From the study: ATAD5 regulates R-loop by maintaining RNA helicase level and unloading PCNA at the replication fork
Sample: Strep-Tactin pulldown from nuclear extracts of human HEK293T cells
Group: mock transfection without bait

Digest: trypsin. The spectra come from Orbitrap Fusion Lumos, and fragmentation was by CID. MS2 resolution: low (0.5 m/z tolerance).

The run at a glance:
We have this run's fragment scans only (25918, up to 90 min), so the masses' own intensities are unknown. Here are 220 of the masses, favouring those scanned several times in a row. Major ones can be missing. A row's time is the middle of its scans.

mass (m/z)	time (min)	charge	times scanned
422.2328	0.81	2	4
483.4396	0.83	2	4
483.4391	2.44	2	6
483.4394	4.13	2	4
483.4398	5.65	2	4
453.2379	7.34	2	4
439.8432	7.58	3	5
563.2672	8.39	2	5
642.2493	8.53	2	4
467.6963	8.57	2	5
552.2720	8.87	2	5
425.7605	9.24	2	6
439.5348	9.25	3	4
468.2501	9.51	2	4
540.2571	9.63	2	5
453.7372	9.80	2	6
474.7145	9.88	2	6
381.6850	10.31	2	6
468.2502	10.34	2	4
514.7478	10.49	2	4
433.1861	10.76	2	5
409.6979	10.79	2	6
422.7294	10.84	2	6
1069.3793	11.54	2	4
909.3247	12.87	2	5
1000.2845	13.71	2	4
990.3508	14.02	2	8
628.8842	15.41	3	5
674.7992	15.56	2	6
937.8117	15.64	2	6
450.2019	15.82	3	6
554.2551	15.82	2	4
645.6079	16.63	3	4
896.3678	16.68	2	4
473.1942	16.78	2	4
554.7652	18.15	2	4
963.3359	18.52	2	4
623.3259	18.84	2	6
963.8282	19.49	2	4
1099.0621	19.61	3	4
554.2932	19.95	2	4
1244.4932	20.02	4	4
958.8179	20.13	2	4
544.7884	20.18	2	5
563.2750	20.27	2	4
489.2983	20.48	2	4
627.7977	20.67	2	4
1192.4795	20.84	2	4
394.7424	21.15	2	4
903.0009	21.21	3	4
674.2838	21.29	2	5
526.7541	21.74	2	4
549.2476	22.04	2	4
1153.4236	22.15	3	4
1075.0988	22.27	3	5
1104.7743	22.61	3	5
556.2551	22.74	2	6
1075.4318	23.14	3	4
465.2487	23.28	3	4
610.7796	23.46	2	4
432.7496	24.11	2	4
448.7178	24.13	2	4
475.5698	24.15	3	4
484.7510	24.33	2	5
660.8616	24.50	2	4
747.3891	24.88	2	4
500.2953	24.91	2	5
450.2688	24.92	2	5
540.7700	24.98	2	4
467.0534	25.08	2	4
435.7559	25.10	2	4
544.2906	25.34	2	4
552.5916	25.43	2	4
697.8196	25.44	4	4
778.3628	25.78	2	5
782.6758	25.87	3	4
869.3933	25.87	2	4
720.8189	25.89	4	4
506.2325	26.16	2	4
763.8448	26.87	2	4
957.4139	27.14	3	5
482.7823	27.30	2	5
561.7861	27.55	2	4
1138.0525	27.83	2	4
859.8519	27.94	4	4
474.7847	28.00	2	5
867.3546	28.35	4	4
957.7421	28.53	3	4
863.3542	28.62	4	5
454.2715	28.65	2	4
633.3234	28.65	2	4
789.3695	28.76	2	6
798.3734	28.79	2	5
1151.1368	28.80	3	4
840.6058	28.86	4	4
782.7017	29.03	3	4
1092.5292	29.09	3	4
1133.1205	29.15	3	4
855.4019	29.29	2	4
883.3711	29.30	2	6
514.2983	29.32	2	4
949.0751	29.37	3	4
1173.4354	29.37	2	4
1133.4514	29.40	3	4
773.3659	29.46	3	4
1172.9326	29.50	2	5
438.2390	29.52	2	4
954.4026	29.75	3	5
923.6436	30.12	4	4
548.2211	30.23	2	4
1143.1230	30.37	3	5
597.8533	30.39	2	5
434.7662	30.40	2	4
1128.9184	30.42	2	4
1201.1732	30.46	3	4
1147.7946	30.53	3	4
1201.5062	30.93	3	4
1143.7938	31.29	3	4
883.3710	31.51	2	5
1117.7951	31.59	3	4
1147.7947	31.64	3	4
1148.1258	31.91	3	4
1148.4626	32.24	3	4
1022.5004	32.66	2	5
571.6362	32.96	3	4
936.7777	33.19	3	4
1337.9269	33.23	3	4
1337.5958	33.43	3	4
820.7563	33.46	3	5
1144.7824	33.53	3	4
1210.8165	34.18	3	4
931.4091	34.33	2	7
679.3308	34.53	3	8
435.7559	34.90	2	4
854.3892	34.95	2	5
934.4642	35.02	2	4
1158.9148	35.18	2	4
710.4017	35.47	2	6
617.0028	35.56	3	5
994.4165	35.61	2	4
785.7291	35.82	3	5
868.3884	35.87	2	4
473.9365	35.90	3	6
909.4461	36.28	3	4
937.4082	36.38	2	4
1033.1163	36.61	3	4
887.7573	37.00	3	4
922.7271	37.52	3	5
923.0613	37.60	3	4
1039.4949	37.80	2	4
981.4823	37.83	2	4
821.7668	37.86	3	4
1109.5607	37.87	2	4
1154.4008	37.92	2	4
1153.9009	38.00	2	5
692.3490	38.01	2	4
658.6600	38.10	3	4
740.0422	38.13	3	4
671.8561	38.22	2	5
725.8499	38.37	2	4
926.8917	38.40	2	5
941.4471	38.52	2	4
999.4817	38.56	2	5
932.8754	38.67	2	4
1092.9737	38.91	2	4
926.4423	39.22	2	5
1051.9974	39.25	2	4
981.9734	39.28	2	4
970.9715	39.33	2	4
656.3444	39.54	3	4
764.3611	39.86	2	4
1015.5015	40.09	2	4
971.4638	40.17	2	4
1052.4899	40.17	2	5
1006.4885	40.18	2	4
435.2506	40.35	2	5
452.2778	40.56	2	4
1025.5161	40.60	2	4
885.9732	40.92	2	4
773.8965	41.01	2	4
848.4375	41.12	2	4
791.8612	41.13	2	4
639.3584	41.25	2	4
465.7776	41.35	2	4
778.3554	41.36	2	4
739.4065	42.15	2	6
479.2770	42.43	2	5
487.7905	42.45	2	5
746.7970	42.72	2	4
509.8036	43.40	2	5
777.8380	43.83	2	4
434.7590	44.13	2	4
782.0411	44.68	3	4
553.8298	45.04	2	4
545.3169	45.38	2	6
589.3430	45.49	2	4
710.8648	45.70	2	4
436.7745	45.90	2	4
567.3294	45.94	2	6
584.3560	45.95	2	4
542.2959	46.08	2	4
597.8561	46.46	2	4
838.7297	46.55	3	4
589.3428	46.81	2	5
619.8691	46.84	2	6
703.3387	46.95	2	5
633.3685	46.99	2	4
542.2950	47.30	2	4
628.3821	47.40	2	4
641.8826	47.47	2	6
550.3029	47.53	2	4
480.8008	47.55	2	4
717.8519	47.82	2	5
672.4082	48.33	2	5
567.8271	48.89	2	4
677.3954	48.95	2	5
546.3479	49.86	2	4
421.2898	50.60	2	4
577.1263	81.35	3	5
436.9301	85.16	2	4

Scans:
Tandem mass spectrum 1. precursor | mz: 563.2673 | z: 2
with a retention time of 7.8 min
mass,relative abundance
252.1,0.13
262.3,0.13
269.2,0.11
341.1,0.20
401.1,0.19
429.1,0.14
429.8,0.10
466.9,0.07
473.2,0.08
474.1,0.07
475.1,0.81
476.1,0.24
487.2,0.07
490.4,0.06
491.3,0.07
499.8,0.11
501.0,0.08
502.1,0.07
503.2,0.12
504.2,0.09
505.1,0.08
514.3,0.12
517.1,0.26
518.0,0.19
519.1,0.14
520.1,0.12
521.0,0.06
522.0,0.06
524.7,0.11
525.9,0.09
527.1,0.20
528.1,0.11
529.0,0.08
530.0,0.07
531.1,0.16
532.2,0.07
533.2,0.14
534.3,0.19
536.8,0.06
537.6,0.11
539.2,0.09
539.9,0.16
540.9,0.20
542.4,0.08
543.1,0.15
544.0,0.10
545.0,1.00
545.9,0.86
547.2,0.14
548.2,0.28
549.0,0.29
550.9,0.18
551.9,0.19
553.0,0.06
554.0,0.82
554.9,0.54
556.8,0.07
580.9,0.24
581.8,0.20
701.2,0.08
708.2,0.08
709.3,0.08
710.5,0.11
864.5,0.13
Putative peptide: SSSRGPYESR [near certain, 99%]
Peak labels:
* 262.3 = y2 or b3
* 401.1 = b4-NH3
* 475.1 = b5
* 476.1 = b5 iso1
* 708.2 = y6
* 864.5 = y7 or b8

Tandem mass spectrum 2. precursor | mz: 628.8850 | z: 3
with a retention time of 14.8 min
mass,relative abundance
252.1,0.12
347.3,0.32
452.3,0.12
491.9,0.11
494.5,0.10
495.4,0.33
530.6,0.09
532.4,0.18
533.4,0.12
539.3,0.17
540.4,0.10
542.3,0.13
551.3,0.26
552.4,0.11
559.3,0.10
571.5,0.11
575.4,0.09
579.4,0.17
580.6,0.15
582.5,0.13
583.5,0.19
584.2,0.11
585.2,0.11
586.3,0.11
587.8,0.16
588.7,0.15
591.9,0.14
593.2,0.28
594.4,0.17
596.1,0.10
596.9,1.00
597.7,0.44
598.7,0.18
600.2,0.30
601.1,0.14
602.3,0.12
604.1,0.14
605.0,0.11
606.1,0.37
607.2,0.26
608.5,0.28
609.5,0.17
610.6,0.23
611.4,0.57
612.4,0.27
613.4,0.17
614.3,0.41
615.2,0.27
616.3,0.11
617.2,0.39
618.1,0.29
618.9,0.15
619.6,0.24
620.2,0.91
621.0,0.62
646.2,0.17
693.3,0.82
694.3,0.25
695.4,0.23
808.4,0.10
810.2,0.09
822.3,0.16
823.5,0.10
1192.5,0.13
Putative peptide: THC[Carbamidomethyl]C[Carbamidomethyl]SPC[Carbamidomethyl]C[Carbamidomethyl]Q[Deamidated]PTC[Carbamidomethyl]C[Carbamidomethyl]R [near certain, 99%]
Peak labels:
* 347.3 = y5++
* 452.3 = b7++
* 491.9 = y7++
* 495.4 = y3
* 532.4 = b8++
* 559.3 = b4
* 596.1 = y4
* 596.9 = b9++
* 611.4 = y9-H2O++
* 620.2 = y9++
* 646.2 = b5
* 693.3 = y5
* 694.3 = y5 iso1
* 822.3 = y6
* 823.5 = y6 iso1
* 1192.5 = b9

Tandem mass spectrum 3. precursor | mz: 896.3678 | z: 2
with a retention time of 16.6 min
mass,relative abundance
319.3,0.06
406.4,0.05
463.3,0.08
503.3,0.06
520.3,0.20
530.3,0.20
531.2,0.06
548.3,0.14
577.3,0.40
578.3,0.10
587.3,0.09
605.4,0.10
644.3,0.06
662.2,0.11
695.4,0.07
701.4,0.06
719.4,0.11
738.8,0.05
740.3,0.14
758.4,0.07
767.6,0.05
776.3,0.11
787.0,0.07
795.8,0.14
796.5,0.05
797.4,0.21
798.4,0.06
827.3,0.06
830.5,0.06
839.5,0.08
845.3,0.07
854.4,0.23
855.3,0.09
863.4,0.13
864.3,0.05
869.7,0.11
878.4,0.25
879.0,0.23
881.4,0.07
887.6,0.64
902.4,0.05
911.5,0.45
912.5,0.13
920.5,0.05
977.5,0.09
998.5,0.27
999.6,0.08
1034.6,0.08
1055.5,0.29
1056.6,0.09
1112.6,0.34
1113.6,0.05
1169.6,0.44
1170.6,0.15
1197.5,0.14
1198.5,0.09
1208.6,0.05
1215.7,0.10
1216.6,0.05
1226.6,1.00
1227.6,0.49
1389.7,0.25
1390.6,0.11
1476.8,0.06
Putative peptide: GGSGGSYGGGGSGGGYGGGSGSR [near certain, 99%]
Peak labels:
* 319.3 = y3
* 406.4 = y4
* 463.3 = y5
* 503.3 = y6-NH3
* 520.3 = y6
* 548.3 = b7-H2O
* 577.3 = y7
* 578.3 = y7 iso1
* 605.4 = b8-H2O
* 662.2 = b9-H2O
* 695.4 = y17++
* 719.4 = b10-H2O
* 738.8 = y18++
* 740.3 = y8
* 758.4 = y19-H2O++
* 767.6 = y19++
* 776.3 = b11-H2O
* 787.0 = y20-H2O++
* 797.4 = y9
* 798.4 = y9 iso1
* 830.5 = y21-H2O++
* 839.5 = y21++
* 854.4 = y10
* 855.3 = y10 iso1
* 863.4 = b12-H2O
* 864.3 = b12-H2O iso1
* 881.4 = b12
* 887.6 = precursor-H2O++
* 911.5 = y11
* 912.5 = y11 iso1
* 920.5 = b13-H2O
* 977.5 = b14-H2O
* 998.5 = y12
* 999.6 = y12 iso1
* 1055.5 = y13
* 1056.6 = y13 iso1
* 1112.6 = y14
* 1113.6 = y14 iso1
* 1169.6 = y15
* 1170.6 = y15 iso1
* 1197.5 = b16-H2O
* 1198.5 = b16-H2O iso1
* 1208.6 = y16-H2O
* 1215.7 = b16
* 1216.6 = b16 iso1
* 1226.6 = y16
* 1227.6 = y16 iso1
* 1389.7 = y17
* 1390.6 = y17 iso1
* 1476.8 = y18

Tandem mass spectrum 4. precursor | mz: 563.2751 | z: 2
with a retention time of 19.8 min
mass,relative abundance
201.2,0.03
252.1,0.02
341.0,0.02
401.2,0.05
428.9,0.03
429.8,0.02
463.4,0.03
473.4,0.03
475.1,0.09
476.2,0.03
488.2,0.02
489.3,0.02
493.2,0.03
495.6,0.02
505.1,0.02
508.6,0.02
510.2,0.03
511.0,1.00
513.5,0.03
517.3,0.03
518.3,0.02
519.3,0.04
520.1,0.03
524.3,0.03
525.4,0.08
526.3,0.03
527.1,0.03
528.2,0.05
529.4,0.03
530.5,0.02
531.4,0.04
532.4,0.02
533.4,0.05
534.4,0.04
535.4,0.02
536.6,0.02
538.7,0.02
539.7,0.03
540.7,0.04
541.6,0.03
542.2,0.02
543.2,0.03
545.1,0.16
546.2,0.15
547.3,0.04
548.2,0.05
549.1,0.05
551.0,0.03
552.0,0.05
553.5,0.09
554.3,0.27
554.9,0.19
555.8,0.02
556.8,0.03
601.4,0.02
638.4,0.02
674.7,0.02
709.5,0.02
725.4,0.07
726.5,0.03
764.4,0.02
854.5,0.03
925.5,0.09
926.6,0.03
Putative peptide: AEAESLYQSK [near certain, 99%]
Peak labels:
* 201.2 = b2
* 401.2 = b4
* 488.2 = b5
* 525.4 = y4
* 526.3 = y4 iso1
* 554.3 = precursor-H2O++
* 601.4 = b6
* 725.4 = y6
* 726.5 = y6 iso1
* 764.4 = b7
* 854.5 = y7
* 925.5 = y8
* 926.6 = y8 iso1

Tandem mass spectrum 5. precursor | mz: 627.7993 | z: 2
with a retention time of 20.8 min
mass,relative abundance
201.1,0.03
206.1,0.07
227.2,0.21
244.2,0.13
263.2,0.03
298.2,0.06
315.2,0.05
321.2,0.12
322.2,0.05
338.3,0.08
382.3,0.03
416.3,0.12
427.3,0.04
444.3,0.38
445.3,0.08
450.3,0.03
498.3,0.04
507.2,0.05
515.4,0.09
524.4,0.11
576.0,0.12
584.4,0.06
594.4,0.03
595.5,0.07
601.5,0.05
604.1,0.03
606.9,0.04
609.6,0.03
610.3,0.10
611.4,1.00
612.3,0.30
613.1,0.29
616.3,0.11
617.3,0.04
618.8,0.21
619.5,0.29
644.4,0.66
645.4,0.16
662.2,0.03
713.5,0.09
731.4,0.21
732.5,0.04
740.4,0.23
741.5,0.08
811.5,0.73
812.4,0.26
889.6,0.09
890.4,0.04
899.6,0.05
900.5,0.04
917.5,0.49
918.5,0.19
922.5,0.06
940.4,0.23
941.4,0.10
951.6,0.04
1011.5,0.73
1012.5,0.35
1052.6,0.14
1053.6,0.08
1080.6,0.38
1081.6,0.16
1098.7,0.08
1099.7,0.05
Putative peptide: SRAEAESWYR [near certain, 99%]
Peak labels:
* 227.2 = b2-NH3
* 244.2 = b2
* 298.2 = b3-NH3
* 315.2 = b3
* 321.2 = y2-NH3
* 338.3 = y2
* 416.3 = a4
* 427.3 = b4-NH3
* 444.3 = b4
* 445.3 = b4 iso1
* 498.3 = b5-NH3
* 507.2 = y3-NH3
* 515.4 = b5
* 524.4 = y3
* 584.4 = y9++
* 611.4 = y4
* 612.3 = y4 iso1
* 616.3 = a6
* 618.8 = precursor-H2O++
* 644.4 = b6
* 645.4 = b6 iso1
* 731.4 = b7
* 732.5 = b7 iso1
* 740.4 = y5
* 741.5 = y5 iso1
* 811.5 = y6
* 812.4 = y6 iso1
* 899.6 = b8-H2O
* 917.5 = b8
* 918.5 = b8 iso1
* 922.5 = y7-H2O
* 940.4 = y7
* 941.4 = y7 iso1
* 1011.5 = y8
* 1012.5 = y8 iso1
* 1052.6 = a9
* 1080.6 = b9
* 1081.6 = b9 iso1

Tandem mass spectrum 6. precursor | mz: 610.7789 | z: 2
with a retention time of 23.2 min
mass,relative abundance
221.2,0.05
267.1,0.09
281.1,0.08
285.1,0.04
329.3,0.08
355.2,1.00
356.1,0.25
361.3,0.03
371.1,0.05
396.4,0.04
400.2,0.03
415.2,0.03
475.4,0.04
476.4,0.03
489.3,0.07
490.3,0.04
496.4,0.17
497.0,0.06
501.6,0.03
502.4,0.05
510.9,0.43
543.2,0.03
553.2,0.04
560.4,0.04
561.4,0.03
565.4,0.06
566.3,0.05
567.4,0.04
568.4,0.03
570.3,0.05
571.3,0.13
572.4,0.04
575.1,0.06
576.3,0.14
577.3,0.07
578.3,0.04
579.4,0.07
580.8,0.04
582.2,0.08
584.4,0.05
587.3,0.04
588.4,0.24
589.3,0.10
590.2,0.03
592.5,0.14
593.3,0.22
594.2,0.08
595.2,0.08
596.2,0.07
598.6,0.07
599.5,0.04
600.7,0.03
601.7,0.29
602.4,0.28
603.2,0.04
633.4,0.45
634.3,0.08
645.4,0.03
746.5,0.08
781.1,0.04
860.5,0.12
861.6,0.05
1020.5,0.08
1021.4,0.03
Putative peptide: SLC[Carbamidomethyl]NLGSC[Carbamidomethyl]GPR [near certain, 99%]
Peak labels:
* 329.3 = y3
* 361.3 = b3
* 475.4 = b4
* 489.3 = y4
* 510.9 = y9++
* 560.4 = a5
* 570.3 = b5-H2O
* 571.3 = b5-NH3
* 572.4 = b5-NH3 iso1
* 576.3 = y5
* 577.3 = y5 iso1
* 588.4 = b5
* 589.3 = b5 iso1
* 601.7 = precursor-H2O++
* 633.4 = y6
* 634.3 = y6 iso1
* 645.4 = b6
* 746.5 = y7
* 860.5 = y8
* 861.6 = y8 iso1
* 1020.5 = y9
* 1021.4 = y9 iso1

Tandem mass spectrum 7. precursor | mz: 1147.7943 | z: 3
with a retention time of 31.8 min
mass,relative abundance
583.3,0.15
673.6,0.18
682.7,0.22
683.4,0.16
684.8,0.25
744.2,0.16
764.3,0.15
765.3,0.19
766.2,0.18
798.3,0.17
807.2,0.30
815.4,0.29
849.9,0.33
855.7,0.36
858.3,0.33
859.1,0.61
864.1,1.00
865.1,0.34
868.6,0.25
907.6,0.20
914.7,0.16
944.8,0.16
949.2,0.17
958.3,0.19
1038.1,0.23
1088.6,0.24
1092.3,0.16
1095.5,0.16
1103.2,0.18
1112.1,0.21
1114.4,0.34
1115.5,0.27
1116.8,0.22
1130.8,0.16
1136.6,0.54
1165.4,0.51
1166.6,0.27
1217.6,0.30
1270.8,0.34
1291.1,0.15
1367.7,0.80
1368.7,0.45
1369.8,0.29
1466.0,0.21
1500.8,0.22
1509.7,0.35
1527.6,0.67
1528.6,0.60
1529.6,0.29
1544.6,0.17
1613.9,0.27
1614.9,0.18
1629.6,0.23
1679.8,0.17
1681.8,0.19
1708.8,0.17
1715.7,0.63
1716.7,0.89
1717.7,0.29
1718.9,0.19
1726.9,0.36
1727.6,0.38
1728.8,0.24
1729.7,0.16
Putative peptide: VSC[Carbamidomethyl]HTTC[Carbamidomethyl]YRPTC[Trioxidation]VISTC[Carbamidomethyl]PRPLC[Carbamidomethyl]C[Carbamidomethyl]ASSC[Carbamidomethyl]C[Carbamidomethyl] [long shot, 35%]
Peak labels:
* 583.3 = b9++
* 682.7 = b11++
* 744.2 = y6
* 764.3 = y12++
* 858.3 = y14++
* 864.1 = b14++
* 907.6 = b15++
* 914.7 = y15++
* 958.3 = b16++
* 1038.1 = b17++
* 1088.6 = b27+++
* 1114.4 = y9
* 1115.5 = y9 iso1
* 1165.4 = b9
* 1270.8 = y10
* 1367.7 = y11
* 1368.7 = y11 iso1
* 1527.6 = y12
* 1528.6 = y12 iso1
* 1613.9 = b13
* 1614.9 = b13 iso1
* 1708.8 = b14-H2O
* 1715.7 = y14
* 1726.9 = b14

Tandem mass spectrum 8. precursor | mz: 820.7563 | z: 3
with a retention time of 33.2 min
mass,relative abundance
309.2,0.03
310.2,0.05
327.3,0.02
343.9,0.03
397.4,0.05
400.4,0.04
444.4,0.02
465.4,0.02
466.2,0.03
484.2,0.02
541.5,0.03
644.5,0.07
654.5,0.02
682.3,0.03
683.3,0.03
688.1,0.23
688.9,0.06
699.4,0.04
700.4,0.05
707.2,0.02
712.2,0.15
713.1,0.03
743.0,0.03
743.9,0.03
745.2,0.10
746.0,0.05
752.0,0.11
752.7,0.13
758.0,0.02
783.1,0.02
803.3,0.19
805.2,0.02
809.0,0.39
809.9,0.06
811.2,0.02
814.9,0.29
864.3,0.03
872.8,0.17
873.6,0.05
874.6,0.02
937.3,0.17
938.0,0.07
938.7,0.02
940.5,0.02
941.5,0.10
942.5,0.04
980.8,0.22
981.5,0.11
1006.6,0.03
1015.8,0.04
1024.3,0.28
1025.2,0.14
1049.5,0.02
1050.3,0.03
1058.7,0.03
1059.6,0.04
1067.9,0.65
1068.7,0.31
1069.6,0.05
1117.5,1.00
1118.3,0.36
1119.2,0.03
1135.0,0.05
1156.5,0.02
Putative peptide: QVVSSSEQLQSC[Carbamidomethyl]QAEIIELRR [near certain, 99%]
Peak labels:
* 309.2 = b3-H2O
* 310.2 = b3-NH3
* 327.3 = b3
* 444.4 = y3
* 484.2 = b5-NH3
* 644.5 = y10++
* 688.1 = y11++
* 699.4 = b7-H2O
* 700.4 = b7-NH3
* 712.2 = y18+++
* 745.2 = y19+++
* 752.0 = y12++
* 814.9 = precursor-H2O+++
* 872.8 = y14++
* 937.3 = y15++
* 940.5 = b9-H2O
* 941.5 = b9-NH3
* 942.5 = b9-NH3 iso1
* 980.8 = y16++
* 1024.3 = y17++
* 1067.9 = y18++
* 1117.5 = y19++

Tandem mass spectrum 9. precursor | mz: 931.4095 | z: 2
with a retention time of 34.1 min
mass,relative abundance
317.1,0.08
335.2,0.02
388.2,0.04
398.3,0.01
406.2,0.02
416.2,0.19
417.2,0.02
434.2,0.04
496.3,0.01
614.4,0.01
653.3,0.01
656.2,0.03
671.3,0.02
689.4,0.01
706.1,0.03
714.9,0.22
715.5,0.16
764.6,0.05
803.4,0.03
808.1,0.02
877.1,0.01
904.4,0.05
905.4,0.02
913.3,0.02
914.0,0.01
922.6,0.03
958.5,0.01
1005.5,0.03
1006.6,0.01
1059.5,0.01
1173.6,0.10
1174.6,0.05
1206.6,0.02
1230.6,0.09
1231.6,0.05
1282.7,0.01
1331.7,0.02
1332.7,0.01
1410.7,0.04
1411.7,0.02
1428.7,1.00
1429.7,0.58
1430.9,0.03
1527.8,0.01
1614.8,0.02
Putative peptide: SC[Carbamidomethyl]SVPTGPATTFC[Carbamidomethyl]SFDK [near certain, 99%]
Peak labels:
* 317.1 = b3-H2O
* 335.2 = b3
* 416.2 = b4-H2O
* 434.2 = b4
* 496.3 = y4
* 656.2 = y5
* 671.3 = b7-H2O
* 706.1 = y13-H2O++
* 714.9 = y13++
* 764.6 = y14++
* 803.4 = y6
* 808.1 = y15++
* 904.4 = y7
* 905.4 = y7 iso1
* 922.6 = precursor-H2O++
* 958.5 = b10
* 1005.5 = y8
* 1006.6 = y8 iso1
* 1173.6 = y10
* 1174.6 = y10 iso1
* 1206.6 = b12
* 1230.6 = y11
* 1231.6 = y11 iso1
* 1331.7 = y12
* 1332.7 = y12 iso1
* 1410.7 = y13-H2O
* 1428.7 = y13
* 1429.7 = y13 iso1

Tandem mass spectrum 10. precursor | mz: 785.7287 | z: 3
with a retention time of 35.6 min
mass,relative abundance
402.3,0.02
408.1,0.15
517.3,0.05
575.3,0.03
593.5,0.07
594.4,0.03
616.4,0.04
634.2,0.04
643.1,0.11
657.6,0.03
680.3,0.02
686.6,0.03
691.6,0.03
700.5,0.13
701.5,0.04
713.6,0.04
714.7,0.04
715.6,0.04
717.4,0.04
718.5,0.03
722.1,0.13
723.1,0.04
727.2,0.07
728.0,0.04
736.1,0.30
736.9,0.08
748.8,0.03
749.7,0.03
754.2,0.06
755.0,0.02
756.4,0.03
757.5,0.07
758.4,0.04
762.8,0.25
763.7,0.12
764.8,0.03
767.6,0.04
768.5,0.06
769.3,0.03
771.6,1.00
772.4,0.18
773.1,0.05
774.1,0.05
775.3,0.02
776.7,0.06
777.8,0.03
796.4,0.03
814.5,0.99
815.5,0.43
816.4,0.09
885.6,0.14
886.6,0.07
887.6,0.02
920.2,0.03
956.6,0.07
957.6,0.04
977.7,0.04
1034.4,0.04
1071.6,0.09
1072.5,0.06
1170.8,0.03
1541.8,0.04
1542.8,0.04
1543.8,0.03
Putative peptide: C[Carbamidomethyl]QLGDRLNVEVDAAPTVDLNR [near certain, 99%]
Peak labels:
* 408.1 = y7++
* 517.3 = y4
* 593.5 = b10++
* 616.4 = y5
* 643.1 = b11++
* 717.4 = y6
* 736.1 = b13++
* 762.8 = b14-H2O++ or b14-NH3++
* 771.6 = b14++
* 796.4 = y7-H2O
* 814.5 = y7
* 815.5 = y7 iso1
* 885.6 = y8
* 886.6 = y8 iso1
* 920.2 = b17++
* 956.6 = y9
* 1071.6 = y10
* 1072.5 = y10 iso1
* 1170.8 = y11
* 1541.8 = b14
* 1542.8 = b14 iso1

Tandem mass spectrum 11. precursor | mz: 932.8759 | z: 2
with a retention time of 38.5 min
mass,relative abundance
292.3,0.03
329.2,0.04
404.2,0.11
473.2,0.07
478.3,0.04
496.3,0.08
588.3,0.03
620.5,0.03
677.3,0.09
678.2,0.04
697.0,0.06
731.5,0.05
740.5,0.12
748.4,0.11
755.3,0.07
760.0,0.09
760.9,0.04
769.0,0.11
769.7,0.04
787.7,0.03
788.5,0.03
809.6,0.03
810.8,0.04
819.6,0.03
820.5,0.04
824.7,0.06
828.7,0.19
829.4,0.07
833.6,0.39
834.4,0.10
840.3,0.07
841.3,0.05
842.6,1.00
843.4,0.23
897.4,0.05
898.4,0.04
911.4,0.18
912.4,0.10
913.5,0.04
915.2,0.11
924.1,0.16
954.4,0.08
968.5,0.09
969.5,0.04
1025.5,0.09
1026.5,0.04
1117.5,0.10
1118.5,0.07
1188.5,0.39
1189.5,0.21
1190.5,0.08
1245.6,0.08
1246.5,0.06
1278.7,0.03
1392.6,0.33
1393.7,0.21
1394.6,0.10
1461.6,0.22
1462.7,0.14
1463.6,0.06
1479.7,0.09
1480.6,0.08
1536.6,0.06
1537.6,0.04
Putative peptide: SC[Carbamidomethyl]RPSC[Carbamidomethyl]YGGYGFSGFY [near certain, 99%]
Peak labels:
* 329.2 = y2
* 404.2 = b3
* 588.3 = b5
* 620.5 = y5
* 677.3 = y6
* 678.2 = y6 iso1
* 740.5 = b13++
* 748.4 = b6
* 769.0 = b14++
* 809.6 = y14++
* 833.6 = b15-H2O++
* 840.3 = y7
* 842.6 = b15++
* 897.4 = y8
* 898.4 = y8 iso1
* 911.4 = b7
* 912.4 = b7 iso1
* 924.1 = precursor-H2O++
* 954.4 = y9
* 968.5 = b8
* 969.5 = b8 iso1
* 1025.5 = b9
* 1026.5 = b9 iso1
* 1117.5 = y10
* 1118.5 = y10 iso1
* 1188.5 = b10
* 1189.5 = b10 iso1
* 1245.6 = b11
* 1246.5 = b11 iso1
* 1392.6 = b12
* 1393.7 = b12 iso1
* 1461.6 = y13
* 1462.7 = y13 iso1
* 1479.7 = b13
* 1480.6 = b13 iso1
* 1536.6 = b14
* 1537.6 = b14 iso1

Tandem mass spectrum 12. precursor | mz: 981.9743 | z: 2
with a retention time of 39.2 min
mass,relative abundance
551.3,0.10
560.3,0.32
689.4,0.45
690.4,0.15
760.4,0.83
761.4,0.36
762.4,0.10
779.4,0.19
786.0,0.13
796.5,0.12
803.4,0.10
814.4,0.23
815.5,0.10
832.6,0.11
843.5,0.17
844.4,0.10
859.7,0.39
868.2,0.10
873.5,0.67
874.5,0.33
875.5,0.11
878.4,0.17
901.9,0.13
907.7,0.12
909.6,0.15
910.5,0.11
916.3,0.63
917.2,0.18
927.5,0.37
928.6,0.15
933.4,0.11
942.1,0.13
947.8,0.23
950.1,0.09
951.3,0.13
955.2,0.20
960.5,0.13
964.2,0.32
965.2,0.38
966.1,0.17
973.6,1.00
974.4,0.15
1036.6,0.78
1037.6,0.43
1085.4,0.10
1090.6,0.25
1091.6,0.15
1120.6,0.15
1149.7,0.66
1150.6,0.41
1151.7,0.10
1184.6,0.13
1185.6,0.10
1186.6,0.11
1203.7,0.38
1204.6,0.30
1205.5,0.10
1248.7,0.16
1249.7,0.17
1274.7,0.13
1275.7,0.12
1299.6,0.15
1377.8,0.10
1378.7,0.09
Putative peptide: IN[Deamidated]GDGQEVLYLAEGDNVR [likely, 75%]; INGDGQ[Deamidated]EVLYLAEGDNVR [long shot, 15%]
The doubt is over which residue is modified.
Peak labels for the leading candidate:
* 560.3 = y5
* 689.4 = y6
* 690.4 = y6 iso1
* 760.4 = y7
* 761.4 = y7 iso1
* 796.5 = b8-H2O
* 814.4 = b8
* 815.5 = b8 iso1
* 868.2 = y16++
* 873.5 = y8
* 874.5 = y8 iso1
* 909.6 = b9-H2O
* 927.5 = b9
* 928.6 = b9 iso1
* 1036.6 = y9
* 1037.6 = y9 iso1
* 1090.6 = b10
* 1091.6 = b10 iso1
* 1149.7 = y10
* 1150.6 = y10 iso1
* 1186.6 = b11-NH3
* 1203.7 = b11
* 1204.6 = b11 iso1
* 1248.7 = y11
* 1274.7 = b12
* 1275.7 = b12 iso1
* 1377.8 = y12
* 1378.7 = y12 iso1

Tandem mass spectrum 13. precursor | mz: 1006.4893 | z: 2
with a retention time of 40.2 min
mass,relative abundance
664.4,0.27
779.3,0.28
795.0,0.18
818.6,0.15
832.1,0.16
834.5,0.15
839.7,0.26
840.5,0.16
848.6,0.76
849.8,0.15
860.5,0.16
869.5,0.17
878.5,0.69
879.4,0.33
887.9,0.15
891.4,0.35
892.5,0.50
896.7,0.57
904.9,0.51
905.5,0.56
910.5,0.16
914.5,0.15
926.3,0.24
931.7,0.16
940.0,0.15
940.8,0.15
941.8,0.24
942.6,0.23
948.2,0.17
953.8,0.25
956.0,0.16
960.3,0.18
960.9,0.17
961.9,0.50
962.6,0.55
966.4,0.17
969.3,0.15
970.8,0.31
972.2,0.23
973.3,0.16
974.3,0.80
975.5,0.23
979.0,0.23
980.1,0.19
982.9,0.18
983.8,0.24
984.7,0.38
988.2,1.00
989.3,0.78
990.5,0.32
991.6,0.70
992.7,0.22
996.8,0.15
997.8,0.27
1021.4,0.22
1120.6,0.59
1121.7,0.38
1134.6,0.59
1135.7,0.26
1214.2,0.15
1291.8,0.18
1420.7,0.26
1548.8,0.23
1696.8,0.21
Putative peptide: LGEHNIDVLEGNEQFINA [near certain, 99%]
Peak labels:
* 664.4 = b6
* 779.3 = b7
* 848.6 = b15++
* 860.5 = b8-H2O
* 878.5 = b8
* 879.4 = b8 iso1
* 892.5 = y8
* 991.6 = b9
* 992.7 = b9 iso1
* 997.8 = precursor-H2O++
* 1120.6 = b10
* 1121.7 = b10 iso1
* 1134.6 = y10
* 1135.7 = y10 iso1
* 1291.8 = b12
* 1420.7 = b13
* 1548.8 = b14

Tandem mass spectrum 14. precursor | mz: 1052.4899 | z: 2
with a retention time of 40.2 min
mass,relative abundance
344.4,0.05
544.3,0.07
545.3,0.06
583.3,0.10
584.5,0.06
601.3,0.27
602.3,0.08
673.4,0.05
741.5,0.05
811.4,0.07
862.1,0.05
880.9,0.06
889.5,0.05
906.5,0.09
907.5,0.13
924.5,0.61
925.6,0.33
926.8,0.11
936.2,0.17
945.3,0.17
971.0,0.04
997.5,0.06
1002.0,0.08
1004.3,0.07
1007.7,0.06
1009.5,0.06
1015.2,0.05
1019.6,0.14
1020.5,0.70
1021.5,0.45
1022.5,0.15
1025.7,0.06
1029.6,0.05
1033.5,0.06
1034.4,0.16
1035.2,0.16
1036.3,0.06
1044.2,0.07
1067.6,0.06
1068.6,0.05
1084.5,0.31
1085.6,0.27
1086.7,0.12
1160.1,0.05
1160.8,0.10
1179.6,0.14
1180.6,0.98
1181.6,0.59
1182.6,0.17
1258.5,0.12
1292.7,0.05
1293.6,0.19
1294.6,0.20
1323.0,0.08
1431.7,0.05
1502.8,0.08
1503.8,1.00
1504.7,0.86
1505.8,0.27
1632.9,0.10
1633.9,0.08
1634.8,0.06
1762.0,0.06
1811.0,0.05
Putative peptide: SQQQEPLLC[Carbamidomethyl]PSYQ[Deamidated]SYFK [very likely, 95%]
Peak labels:
* 544.3 = y4
* 583.3 = b5-H2O
* 601.3 = b5
* 602.3 = b5 iso1
* 673.4 = y5
* 811.4 = b7
* 880.9 = y14++
* 906.5 = b8-H2O
* 907.5 = b8-NH3
* 924.5 = b8
* 925.6 = b8 iso1
* 945.3 = y15++
* 1020.5 = y8
* 1021.5 = y8 iso1
* 1067.6 = b9-NH3
* 1068.6 = b9-NH3 iso1
* 1084.5 = b9
* 1085.6 = b9 iso1
* 1180.6 = y9
* 1293.6 = y10
* 1431.7 = b12
* 1503.8 = y12
* 1504.7 = y12 iso1
* 1632.9 = y13
* 1633.9 = y13 iso1
* 1811.0 = b15

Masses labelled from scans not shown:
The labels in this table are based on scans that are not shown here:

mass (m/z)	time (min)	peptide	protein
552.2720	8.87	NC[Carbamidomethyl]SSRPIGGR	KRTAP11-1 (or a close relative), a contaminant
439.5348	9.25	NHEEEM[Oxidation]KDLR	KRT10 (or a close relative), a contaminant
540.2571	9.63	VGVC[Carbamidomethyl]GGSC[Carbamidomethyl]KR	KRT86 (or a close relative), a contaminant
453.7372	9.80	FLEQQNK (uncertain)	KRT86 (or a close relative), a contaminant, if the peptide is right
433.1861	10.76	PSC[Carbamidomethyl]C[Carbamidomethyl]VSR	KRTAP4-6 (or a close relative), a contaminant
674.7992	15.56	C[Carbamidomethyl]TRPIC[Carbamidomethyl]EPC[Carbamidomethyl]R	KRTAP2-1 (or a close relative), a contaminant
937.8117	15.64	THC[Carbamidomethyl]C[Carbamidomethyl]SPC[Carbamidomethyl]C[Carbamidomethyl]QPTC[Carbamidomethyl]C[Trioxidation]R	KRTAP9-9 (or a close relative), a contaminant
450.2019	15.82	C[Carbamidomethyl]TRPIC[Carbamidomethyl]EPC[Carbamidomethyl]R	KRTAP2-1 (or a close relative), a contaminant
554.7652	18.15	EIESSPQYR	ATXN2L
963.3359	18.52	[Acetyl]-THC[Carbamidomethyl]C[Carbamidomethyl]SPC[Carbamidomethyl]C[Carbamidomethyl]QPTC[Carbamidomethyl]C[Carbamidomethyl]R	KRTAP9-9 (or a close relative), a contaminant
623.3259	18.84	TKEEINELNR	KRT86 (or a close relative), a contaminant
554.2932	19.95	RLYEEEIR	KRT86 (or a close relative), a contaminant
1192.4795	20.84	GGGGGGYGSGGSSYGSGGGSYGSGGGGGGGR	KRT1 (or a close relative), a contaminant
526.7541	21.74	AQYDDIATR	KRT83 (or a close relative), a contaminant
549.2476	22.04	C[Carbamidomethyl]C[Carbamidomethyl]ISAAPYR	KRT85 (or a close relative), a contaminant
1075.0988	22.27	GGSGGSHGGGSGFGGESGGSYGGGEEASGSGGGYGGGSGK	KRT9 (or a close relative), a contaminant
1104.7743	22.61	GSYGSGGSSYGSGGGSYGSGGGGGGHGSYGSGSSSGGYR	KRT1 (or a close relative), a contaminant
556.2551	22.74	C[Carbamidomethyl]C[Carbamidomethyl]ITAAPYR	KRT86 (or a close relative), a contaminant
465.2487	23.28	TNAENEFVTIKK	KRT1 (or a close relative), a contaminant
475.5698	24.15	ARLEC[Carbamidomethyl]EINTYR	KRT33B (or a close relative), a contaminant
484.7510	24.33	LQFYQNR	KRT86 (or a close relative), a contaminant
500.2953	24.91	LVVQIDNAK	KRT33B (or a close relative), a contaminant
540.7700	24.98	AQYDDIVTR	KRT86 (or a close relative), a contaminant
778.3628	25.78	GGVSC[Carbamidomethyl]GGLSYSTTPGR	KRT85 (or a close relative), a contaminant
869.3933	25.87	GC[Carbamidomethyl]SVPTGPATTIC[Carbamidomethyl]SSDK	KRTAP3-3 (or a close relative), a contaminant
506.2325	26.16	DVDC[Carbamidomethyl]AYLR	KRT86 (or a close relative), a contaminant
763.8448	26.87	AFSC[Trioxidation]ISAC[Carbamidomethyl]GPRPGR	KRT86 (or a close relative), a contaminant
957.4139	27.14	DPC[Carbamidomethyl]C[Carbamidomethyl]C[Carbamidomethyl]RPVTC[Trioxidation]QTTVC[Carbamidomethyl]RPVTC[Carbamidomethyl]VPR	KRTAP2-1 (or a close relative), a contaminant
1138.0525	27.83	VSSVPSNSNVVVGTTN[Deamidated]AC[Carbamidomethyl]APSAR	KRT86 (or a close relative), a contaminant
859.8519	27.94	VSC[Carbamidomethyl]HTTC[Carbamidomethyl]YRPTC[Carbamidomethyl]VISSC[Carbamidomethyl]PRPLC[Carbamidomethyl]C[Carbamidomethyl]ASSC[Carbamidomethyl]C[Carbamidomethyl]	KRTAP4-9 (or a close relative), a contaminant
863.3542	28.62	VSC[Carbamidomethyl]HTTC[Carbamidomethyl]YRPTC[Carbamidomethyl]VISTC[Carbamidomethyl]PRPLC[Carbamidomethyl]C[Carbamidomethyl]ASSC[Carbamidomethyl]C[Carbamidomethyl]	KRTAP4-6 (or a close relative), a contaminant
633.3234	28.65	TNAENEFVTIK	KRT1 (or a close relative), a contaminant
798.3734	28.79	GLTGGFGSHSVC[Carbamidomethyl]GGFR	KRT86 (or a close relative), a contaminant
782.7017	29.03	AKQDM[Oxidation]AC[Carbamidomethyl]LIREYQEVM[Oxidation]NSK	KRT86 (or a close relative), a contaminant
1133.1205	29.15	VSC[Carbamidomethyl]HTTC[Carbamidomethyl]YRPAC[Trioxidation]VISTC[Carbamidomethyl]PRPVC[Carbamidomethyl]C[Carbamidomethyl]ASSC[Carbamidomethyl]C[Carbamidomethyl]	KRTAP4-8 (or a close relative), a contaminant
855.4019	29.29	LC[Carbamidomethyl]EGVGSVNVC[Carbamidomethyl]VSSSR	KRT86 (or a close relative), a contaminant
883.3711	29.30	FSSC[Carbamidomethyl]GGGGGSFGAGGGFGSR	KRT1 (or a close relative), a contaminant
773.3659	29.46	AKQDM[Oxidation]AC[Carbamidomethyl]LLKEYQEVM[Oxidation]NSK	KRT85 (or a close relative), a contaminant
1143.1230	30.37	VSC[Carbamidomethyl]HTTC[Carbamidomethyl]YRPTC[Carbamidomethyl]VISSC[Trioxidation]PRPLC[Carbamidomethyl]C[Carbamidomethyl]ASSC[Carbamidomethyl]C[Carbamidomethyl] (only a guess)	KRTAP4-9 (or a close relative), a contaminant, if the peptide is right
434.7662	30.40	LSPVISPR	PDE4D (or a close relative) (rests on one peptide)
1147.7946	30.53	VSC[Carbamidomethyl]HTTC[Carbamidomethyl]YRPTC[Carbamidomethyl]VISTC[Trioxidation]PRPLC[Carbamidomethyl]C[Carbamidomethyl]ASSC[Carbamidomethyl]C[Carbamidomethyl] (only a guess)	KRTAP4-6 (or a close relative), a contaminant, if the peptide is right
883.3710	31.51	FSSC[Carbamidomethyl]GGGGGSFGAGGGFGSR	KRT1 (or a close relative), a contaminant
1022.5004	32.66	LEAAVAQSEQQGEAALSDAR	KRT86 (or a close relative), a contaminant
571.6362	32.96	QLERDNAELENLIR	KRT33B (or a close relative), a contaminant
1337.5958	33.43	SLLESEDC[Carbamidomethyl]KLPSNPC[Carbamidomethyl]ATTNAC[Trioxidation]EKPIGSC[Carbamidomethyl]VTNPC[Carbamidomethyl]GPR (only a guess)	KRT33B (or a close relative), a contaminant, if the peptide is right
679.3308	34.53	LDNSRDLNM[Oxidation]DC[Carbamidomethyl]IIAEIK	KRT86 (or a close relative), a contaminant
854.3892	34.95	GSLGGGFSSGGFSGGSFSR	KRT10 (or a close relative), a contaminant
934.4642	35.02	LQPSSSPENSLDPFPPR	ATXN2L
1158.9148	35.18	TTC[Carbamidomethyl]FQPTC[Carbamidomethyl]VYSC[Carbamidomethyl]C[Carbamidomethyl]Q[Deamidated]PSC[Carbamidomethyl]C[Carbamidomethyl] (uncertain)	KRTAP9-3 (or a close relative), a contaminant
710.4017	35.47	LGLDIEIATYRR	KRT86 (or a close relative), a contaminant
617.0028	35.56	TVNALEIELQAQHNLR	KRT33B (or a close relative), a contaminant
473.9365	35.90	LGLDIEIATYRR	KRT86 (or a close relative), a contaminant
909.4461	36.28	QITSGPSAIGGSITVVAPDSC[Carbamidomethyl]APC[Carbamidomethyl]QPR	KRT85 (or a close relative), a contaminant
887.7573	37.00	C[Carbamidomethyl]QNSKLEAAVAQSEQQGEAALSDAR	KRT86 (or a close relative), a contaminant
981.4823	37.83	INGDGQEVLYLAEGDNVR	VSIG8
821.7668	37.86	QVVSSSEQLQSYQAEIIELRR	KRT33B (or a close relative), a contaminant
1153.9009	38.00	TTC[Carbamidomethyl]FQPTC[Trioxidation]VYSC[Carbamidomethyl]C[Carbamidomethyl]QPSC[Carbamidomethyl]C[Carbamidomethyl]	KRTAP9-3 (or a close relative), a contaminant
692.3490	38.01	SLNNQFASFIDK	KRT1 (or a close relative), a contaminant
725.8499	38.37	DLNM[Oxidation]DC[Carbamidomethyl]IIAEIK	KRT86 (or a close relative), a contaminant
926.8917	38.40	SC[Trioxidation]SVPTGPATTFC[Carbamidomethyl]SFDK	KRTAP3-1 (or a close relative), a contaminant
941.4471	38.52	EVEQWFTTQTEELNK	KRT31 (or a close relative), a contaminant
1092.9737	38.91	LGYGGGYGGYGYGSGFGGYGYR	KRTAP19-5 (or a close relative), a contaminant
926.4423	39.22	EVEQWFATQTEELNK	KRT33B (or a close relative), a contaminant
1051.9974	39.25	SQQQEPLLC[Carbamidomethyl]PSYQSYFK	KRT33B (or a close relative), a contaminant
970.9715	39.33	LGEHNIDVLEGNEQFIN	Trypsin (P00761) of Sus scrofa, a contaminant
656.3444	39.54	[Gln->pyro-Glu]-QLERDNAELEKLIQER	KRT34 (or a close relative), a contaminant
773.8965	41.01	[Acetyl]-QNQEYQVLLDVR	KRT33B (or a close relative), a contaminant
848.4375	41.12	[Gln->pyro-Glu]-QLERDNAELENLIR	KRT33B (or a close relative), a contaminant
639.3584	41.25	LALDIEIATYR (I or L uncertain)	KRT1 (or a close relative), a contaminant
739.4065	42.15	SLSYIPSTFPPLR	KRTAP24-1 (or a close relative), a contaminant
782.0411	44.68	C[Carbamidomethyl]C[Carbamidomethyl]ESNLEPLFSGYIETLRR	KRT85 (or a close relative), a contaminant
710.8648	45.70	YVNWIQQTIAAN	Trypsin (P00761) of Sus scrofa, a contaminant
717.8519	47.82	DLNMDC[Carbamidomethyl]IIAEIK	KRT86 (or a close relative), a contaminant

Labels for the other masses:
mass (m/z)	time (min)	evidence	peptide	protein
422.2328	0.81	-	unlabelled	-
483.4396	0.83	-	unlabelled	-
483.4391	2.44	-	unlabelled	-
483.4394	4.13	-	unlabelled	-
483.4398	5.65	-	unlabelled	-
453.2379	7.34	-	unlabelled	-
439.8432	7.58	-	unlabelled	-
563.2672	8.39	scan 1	SSSRGPYESR	HRNR, a contaminant
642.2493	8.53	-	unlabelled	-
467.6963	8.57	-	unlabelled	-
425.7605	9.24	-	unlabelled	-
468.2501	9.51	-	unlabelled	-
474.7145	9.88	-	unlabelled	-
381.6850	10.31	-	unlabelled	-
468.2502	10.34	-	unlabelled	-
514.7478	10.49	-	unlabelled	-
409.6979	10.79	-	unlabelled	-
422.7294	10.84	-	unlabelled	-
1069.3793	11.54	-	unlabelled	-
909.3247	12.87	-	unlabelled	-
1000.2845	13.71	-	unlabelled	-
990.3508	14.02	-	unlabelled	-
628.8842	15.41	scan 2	THC[Carbamidomethyl]C[Carbamidomethyl]SPC[Carbamidomethyl]C[Carbamidomethyl]Q[Deamidated]PTC[Carbamidomethyl]C[Carbamidomethyl]R	KRTAP9-9 (or a close relative), a contaminant
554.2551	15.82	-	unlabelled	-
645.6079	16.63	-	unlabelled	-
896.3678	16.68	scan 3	GGSGGSYGGGGSGGGYGGGSGSR	KRT9 (or a close relative), a contaminant
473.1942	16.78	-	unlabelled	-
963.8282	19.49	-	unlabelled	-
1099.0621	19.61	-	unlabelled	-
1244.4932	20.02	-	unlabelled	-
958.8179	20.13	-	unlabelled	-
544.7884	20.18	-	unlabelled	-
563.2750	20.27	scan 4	AEAESLYQSK	KRT1 (or a close relative), a contaminant
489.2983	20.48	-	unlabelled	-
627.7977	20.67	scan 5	SRAEAESWYR	KRT86 (or a close relative), a contaminant
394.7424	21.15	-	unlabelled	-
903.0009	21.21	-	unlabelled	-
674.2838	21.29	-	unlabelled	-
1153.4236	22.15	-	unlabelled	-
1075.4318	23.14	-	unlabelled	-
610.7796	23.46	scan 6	SLC[Carbamidomethyl]NLGSC[Carbamidomethyl]GPR	KRT85 (or a close relative), a contaminant
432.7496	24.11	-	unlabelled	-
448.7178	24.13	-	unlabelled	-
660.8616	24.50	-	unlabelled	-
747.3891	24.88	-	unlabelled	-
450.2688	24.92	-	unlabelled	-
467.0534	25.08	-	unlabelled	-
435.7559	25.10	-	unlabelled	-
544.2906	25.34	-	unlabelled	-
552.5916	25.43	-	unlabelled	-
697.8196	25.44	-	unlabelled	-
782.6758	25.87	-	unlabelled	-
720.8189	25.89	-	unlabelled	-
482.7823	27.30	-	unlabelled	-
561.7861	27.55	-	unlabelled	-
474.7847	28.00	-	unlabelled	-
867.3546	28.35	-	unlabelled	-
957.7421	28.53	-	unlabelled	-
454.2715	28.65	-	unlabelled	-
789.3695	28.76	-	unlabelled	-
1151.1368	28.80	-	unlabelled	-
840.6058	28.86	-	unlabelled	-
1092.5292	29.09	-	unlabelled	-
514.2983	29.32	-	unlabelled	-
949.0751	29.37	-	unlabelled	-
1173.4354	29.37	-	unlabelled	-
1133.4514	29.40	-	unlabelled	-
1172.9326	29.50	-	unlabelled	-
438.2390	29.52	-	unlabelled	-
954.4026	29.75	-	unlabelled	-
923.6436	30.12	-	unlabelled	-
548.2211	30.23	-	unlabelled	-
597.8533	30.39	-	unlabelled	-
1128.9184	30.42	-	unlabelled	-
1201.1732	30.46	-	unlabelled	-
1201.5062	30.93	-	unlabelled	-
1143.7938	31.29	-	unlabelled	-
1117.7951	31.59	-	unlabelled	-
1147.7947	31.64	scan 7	VSC[Carbamidomethyl]HTTC[Carbamidomethyl]YRPTC[Trioxidation]VISTC[Carbamidomethyl]PRPLC[Carbamidomethyl]C[Carbamidomethyl]ASSC[Carbamidomethyl]C[Carbamidomethyl] (only a guess)	KRTAP4-6 (or a close relative), a contaminant, if the peptide is right
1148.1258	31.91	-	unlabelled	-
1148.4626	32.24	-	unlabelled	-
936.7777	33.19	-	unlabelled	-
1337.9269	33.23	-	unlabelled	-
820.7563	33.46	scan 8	QVVSSSEQLQSC[Carbamidomethyl]QAEIIELRR	KRT34 (or a close relative), a contaminant
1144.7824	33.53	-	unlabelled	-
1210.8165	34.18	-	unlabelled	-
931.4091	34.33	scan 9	SC[Carbamidomethyl]SVPTGPATTFC[Carbamidomethyl]SFDK	KRTAP3-1 (or a close relative), a contaminant
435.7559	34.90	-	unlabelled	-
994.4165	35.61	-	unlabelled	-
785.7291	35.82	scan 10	C[Carbamidomethyl]QLGDRLNVEVDAAPTVDLNR	KRT31 (or a close relative), a contaminant
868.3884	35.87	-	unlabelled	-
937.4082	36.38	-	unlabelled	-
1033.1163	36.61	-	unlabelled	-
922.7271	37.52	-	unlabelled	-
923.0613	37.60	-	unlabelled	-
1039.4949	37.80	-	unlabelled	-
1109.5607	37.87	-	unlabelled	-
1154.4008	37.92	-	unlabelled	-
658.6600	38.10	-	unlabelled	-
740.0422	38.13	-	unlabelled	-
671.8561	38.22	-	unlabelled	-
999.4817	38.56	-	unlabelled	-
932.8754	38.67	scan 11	SC[Carbamidomethyl]RPSC[Carbamidomethyl]YGGYGFSGFY	KRTAP19-5 (or a close relative), a contaminant
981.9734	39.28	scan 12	IN[Deamidated]GDGQEVLYLAEGDNVR (site uncertain)	VSIG8
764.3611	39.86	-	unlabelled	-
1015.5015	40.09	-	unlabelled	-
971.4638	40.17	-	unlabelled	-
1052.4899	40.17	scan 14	SQQQEPLLC[Carbamidomethyl]PSYQ[Deamidated]SYFK	KRT33B (or a close relative), a contaminant
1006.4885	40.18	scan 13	LGEHNIDVLEGNEQFINA	Trypsin (P00761) of Sus scrofa, a contaminant
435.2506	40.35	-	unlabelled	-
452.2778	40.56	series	likely an ethoxylated polymer, in a series with steps of C2H4O	-
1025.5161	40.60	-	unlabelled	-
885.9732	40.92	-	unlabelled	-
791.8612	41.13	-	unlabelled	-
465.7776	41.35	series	likely an ethoxylated polymer, in a series with steps of C2H4O	-
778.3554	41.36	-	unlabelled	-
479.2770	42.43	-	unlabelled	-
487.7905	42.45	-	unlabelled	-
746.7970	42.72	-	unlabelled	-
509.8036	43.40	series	likely an ethoxylated polymer, in a series with steps of C2H4O	-
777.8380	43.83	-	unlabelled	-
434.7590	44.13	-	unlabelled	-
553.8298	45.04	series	likely an ethoxylated polymer, in a series with steps of C2H4O	-
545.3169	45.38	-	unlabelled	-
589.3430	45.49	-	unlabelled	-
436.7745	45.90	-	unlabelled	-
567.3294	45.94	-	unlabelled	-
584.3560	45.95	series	likely an ethoxylated polymer, in a series with steps of C2H4O	-
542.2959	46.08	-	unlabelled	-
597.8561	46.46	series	likely an ethoxylated polymer, in a series with steps of C2H4O	-
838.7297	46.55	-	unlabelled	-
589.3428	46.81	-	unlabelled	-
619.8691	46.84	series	likely an ethoxylated polymer, in a series with steps of C2H4O	-
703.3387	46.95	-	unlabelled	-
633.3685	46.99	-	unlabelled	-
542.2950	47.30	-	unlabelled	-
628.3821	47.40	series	likely an ethoxylated polymer, in a series with steps of C2H4O	-
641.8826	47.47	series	likely an ethoxylated polymer, in a series with steps of C2H4O	-
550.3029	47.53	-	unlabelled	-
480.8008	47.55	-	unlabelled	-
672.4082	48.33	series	likely an ethoxylated polymer, in a series with steps of C2H4O	-
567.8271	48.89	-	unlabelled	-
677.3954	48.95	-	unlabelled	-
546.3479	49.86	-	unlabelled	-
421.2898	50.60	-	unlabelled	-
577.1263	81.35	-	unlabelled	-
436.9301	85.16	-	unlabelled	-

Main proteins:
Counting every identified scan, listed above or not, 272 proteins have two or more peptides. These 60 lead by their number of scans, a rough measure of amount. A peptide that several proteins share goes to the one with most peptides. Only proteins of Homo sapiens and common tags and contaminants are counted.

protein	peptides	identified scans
Keratin, type II cuticular Hb6 (KRT86, O43790), a common contaminant	96	344
Keratin, type I cuticular Ha3-II (KRT33B, Q14525), a common contaminant	55	187
Keratin, type II cytoskeletal 1 (KRT1, P04264), a common contaminant	57	159
Trypsin (P00761, Sus scrofa), a common contaminant	16	153
Keratin, type II cuticular Hb5 (KRT85, P78386), a common contaminant	44	136
Keratin, type I cytoskeletal 9 (KRT9, P35527), a common contaminant	34	120
Keratin, type I cytoskeletal 10 (KRT10, P13645), a common contaminant	48	101
Keratin, type II cytoskeletal 2 epidermal (KRT2, P35908), a common contaminant	50	84
Keratin, type I cuticular Ha4 (KRT34, O76011), a common contaminant	22	70
Keratin, type I cuticular Ha8 (KRT38, O76015), a common contaminant	28	68
Desmoplakin (DSP, P15924)	54	65
Keratin-associated protein 4-6 (KRTAP4-6, Q9BYQ5) (or a close relative), a common contaminant	36	63
Keratin, type II cuticular Hb2 (KRT82, Q9NSB4), a common contaminant	37	58
Propionyl-CoA carboxylase alpha chain, mitochondrial (PCCA, P05165)	33	56
Acetyl-CoA carboxylase 1 (ACACA, Q13085)	46	54
V-set and immunoglobulin domain-containing protein 8 (VSIG8, P0DPA2)	15	49
Keratin-associated protein 2-1 (KRTAP2-1, Q9BYU5) (or a close relative), a common contaminant	18	48
Pyruvate carboxylase, mitochondrial (PC, P11498)	30	46
Keratin, type II cuticular Hb3 (KRT83, P78385), a common contaminant	18	46
Keratin, type I cuticular Ha2 (KRT32, Q14532), a common contaminant	21	44
Keratin, type II cytoskeletal 5 (KRT5, P13647), a common contaminant	29	42
Keratin-associated protein 9-9 (KRTAP9-9, Q9BYP9), a common contaminant	19	42
Keratin, type I cuticular Ha3-I (KRT33A, O76009), a common contaminant	19	41
Heterogeneous nuclear ribonucleoprotein M (HNRNPM, P52272)	25	39
Keratin, type I cuticular Ha5 (KRT35, Q92764), a common contaminant	22	36
Actin, cytoplasmic 2 (ACTG1, P63261)	16	36
Keratin, type I cuticular Ha1 (KRT31, Q15323), a common contaminant	12	36
Propionyl-CoA carboxylase beta chain, mitochondrial (PCCB, P05166)	19	30
Keratin-associated protein 3-1 (KRTAP3-1, Q9BYR8), a common contaminant	3	30
Junction plakoglobin (JUP, P14923)	18	28
Keratin-associated protein 4-4 (KRTAP4-4, Q9BYR3), a common contaminant	14	28
Elongation factor 1-alpha 1 (EEF1A1, P68104) (or a close relative)	15	26
Hornerin (HRNR, Q86YZ3), a common contaminant	15	25
Streptavidin (P22629, Streptomyces avidinii), a common contaminant	5	25
Keratin, type I cytoskeletal 14 (KRT14, P02533), a common contaminant	18	23
Keratin, type I cytoskeletal 39 (KRT39, Q6A163), a common contaminant	15	22
Tubulin beta-4B chain (TUBB4B, P68371)	12	22
Keratin-associated protein 10-11 (KRTAP10-11, P60412), a common contaminant	11	22
Succinate dehydrogenase [ubiquinone] flavoprotein subunit, mitochondrial (SDHA, P31040)	17	21
Protein-glutamine gamma-glutamyltransferase E (TGM3, Q08188)	14	21
Keratin-associated protein 4-9 (KRTAP4-9, Q9BYQ8), a common contaminant	12	21
Keratin, type II cytoskeletal 6C (KRT6C, P48668) (or a close relative), a common contaminant	16	20
Annexin A2 (ANXA2, P07355)	14	20
Heterogeneous nuclear ribonucleoprotein H (HNRNPH1, P31943)	13	20
Heat shock cognate 71 kDa protein (HSPA8, P11142)	15	19
Keratin-associated protein 16-1 (KRTAP16-1, A8MUX0), a common contaminant	13	19
Keratin-associated protein 4-3 (KRTAP4-3, Q9BYR4), a common contaminant	13	19
Desmoglein-4 (DSG4, Q86SJ6)	13	19
Desmoglein-1 (DSG1, Q02413), a common contaminant	13	19
Histone H4 (H4C1, P62805)	12	19
Lysozyme g-like protein 2 (LYG2, Q86SG7)	8	19
Tubulin alpha-1A chain (TUBA1A, Q71U36) (or a close relative)	10	18
Poly(rC)-binding protein 1 (PCBP1, Q15365)	8	18
Keratin-associated protein 9-3 (KRTAP9-3, Q9BYQ3), a common contaminant	6	18
Probable ATP-dependent RNA helicase DDX5 (DDX5, P17844)	16	17
Plakophilin-1 (PKP1, Q13835)	15	17
Polypyrimidine tract-binding protein 1 (PTBP1, P26599)	10	17
Histone H2B type 1-D (H2BC5, P58876) (or a close relative)	8	17
Keratin, type I cuticular Ha7 (KRT37, O76014), a common contaminant	7	17
Keratin-associated protein 4-11 (KRTAP4-11, Q9BYQ6), a common contaminant	11	16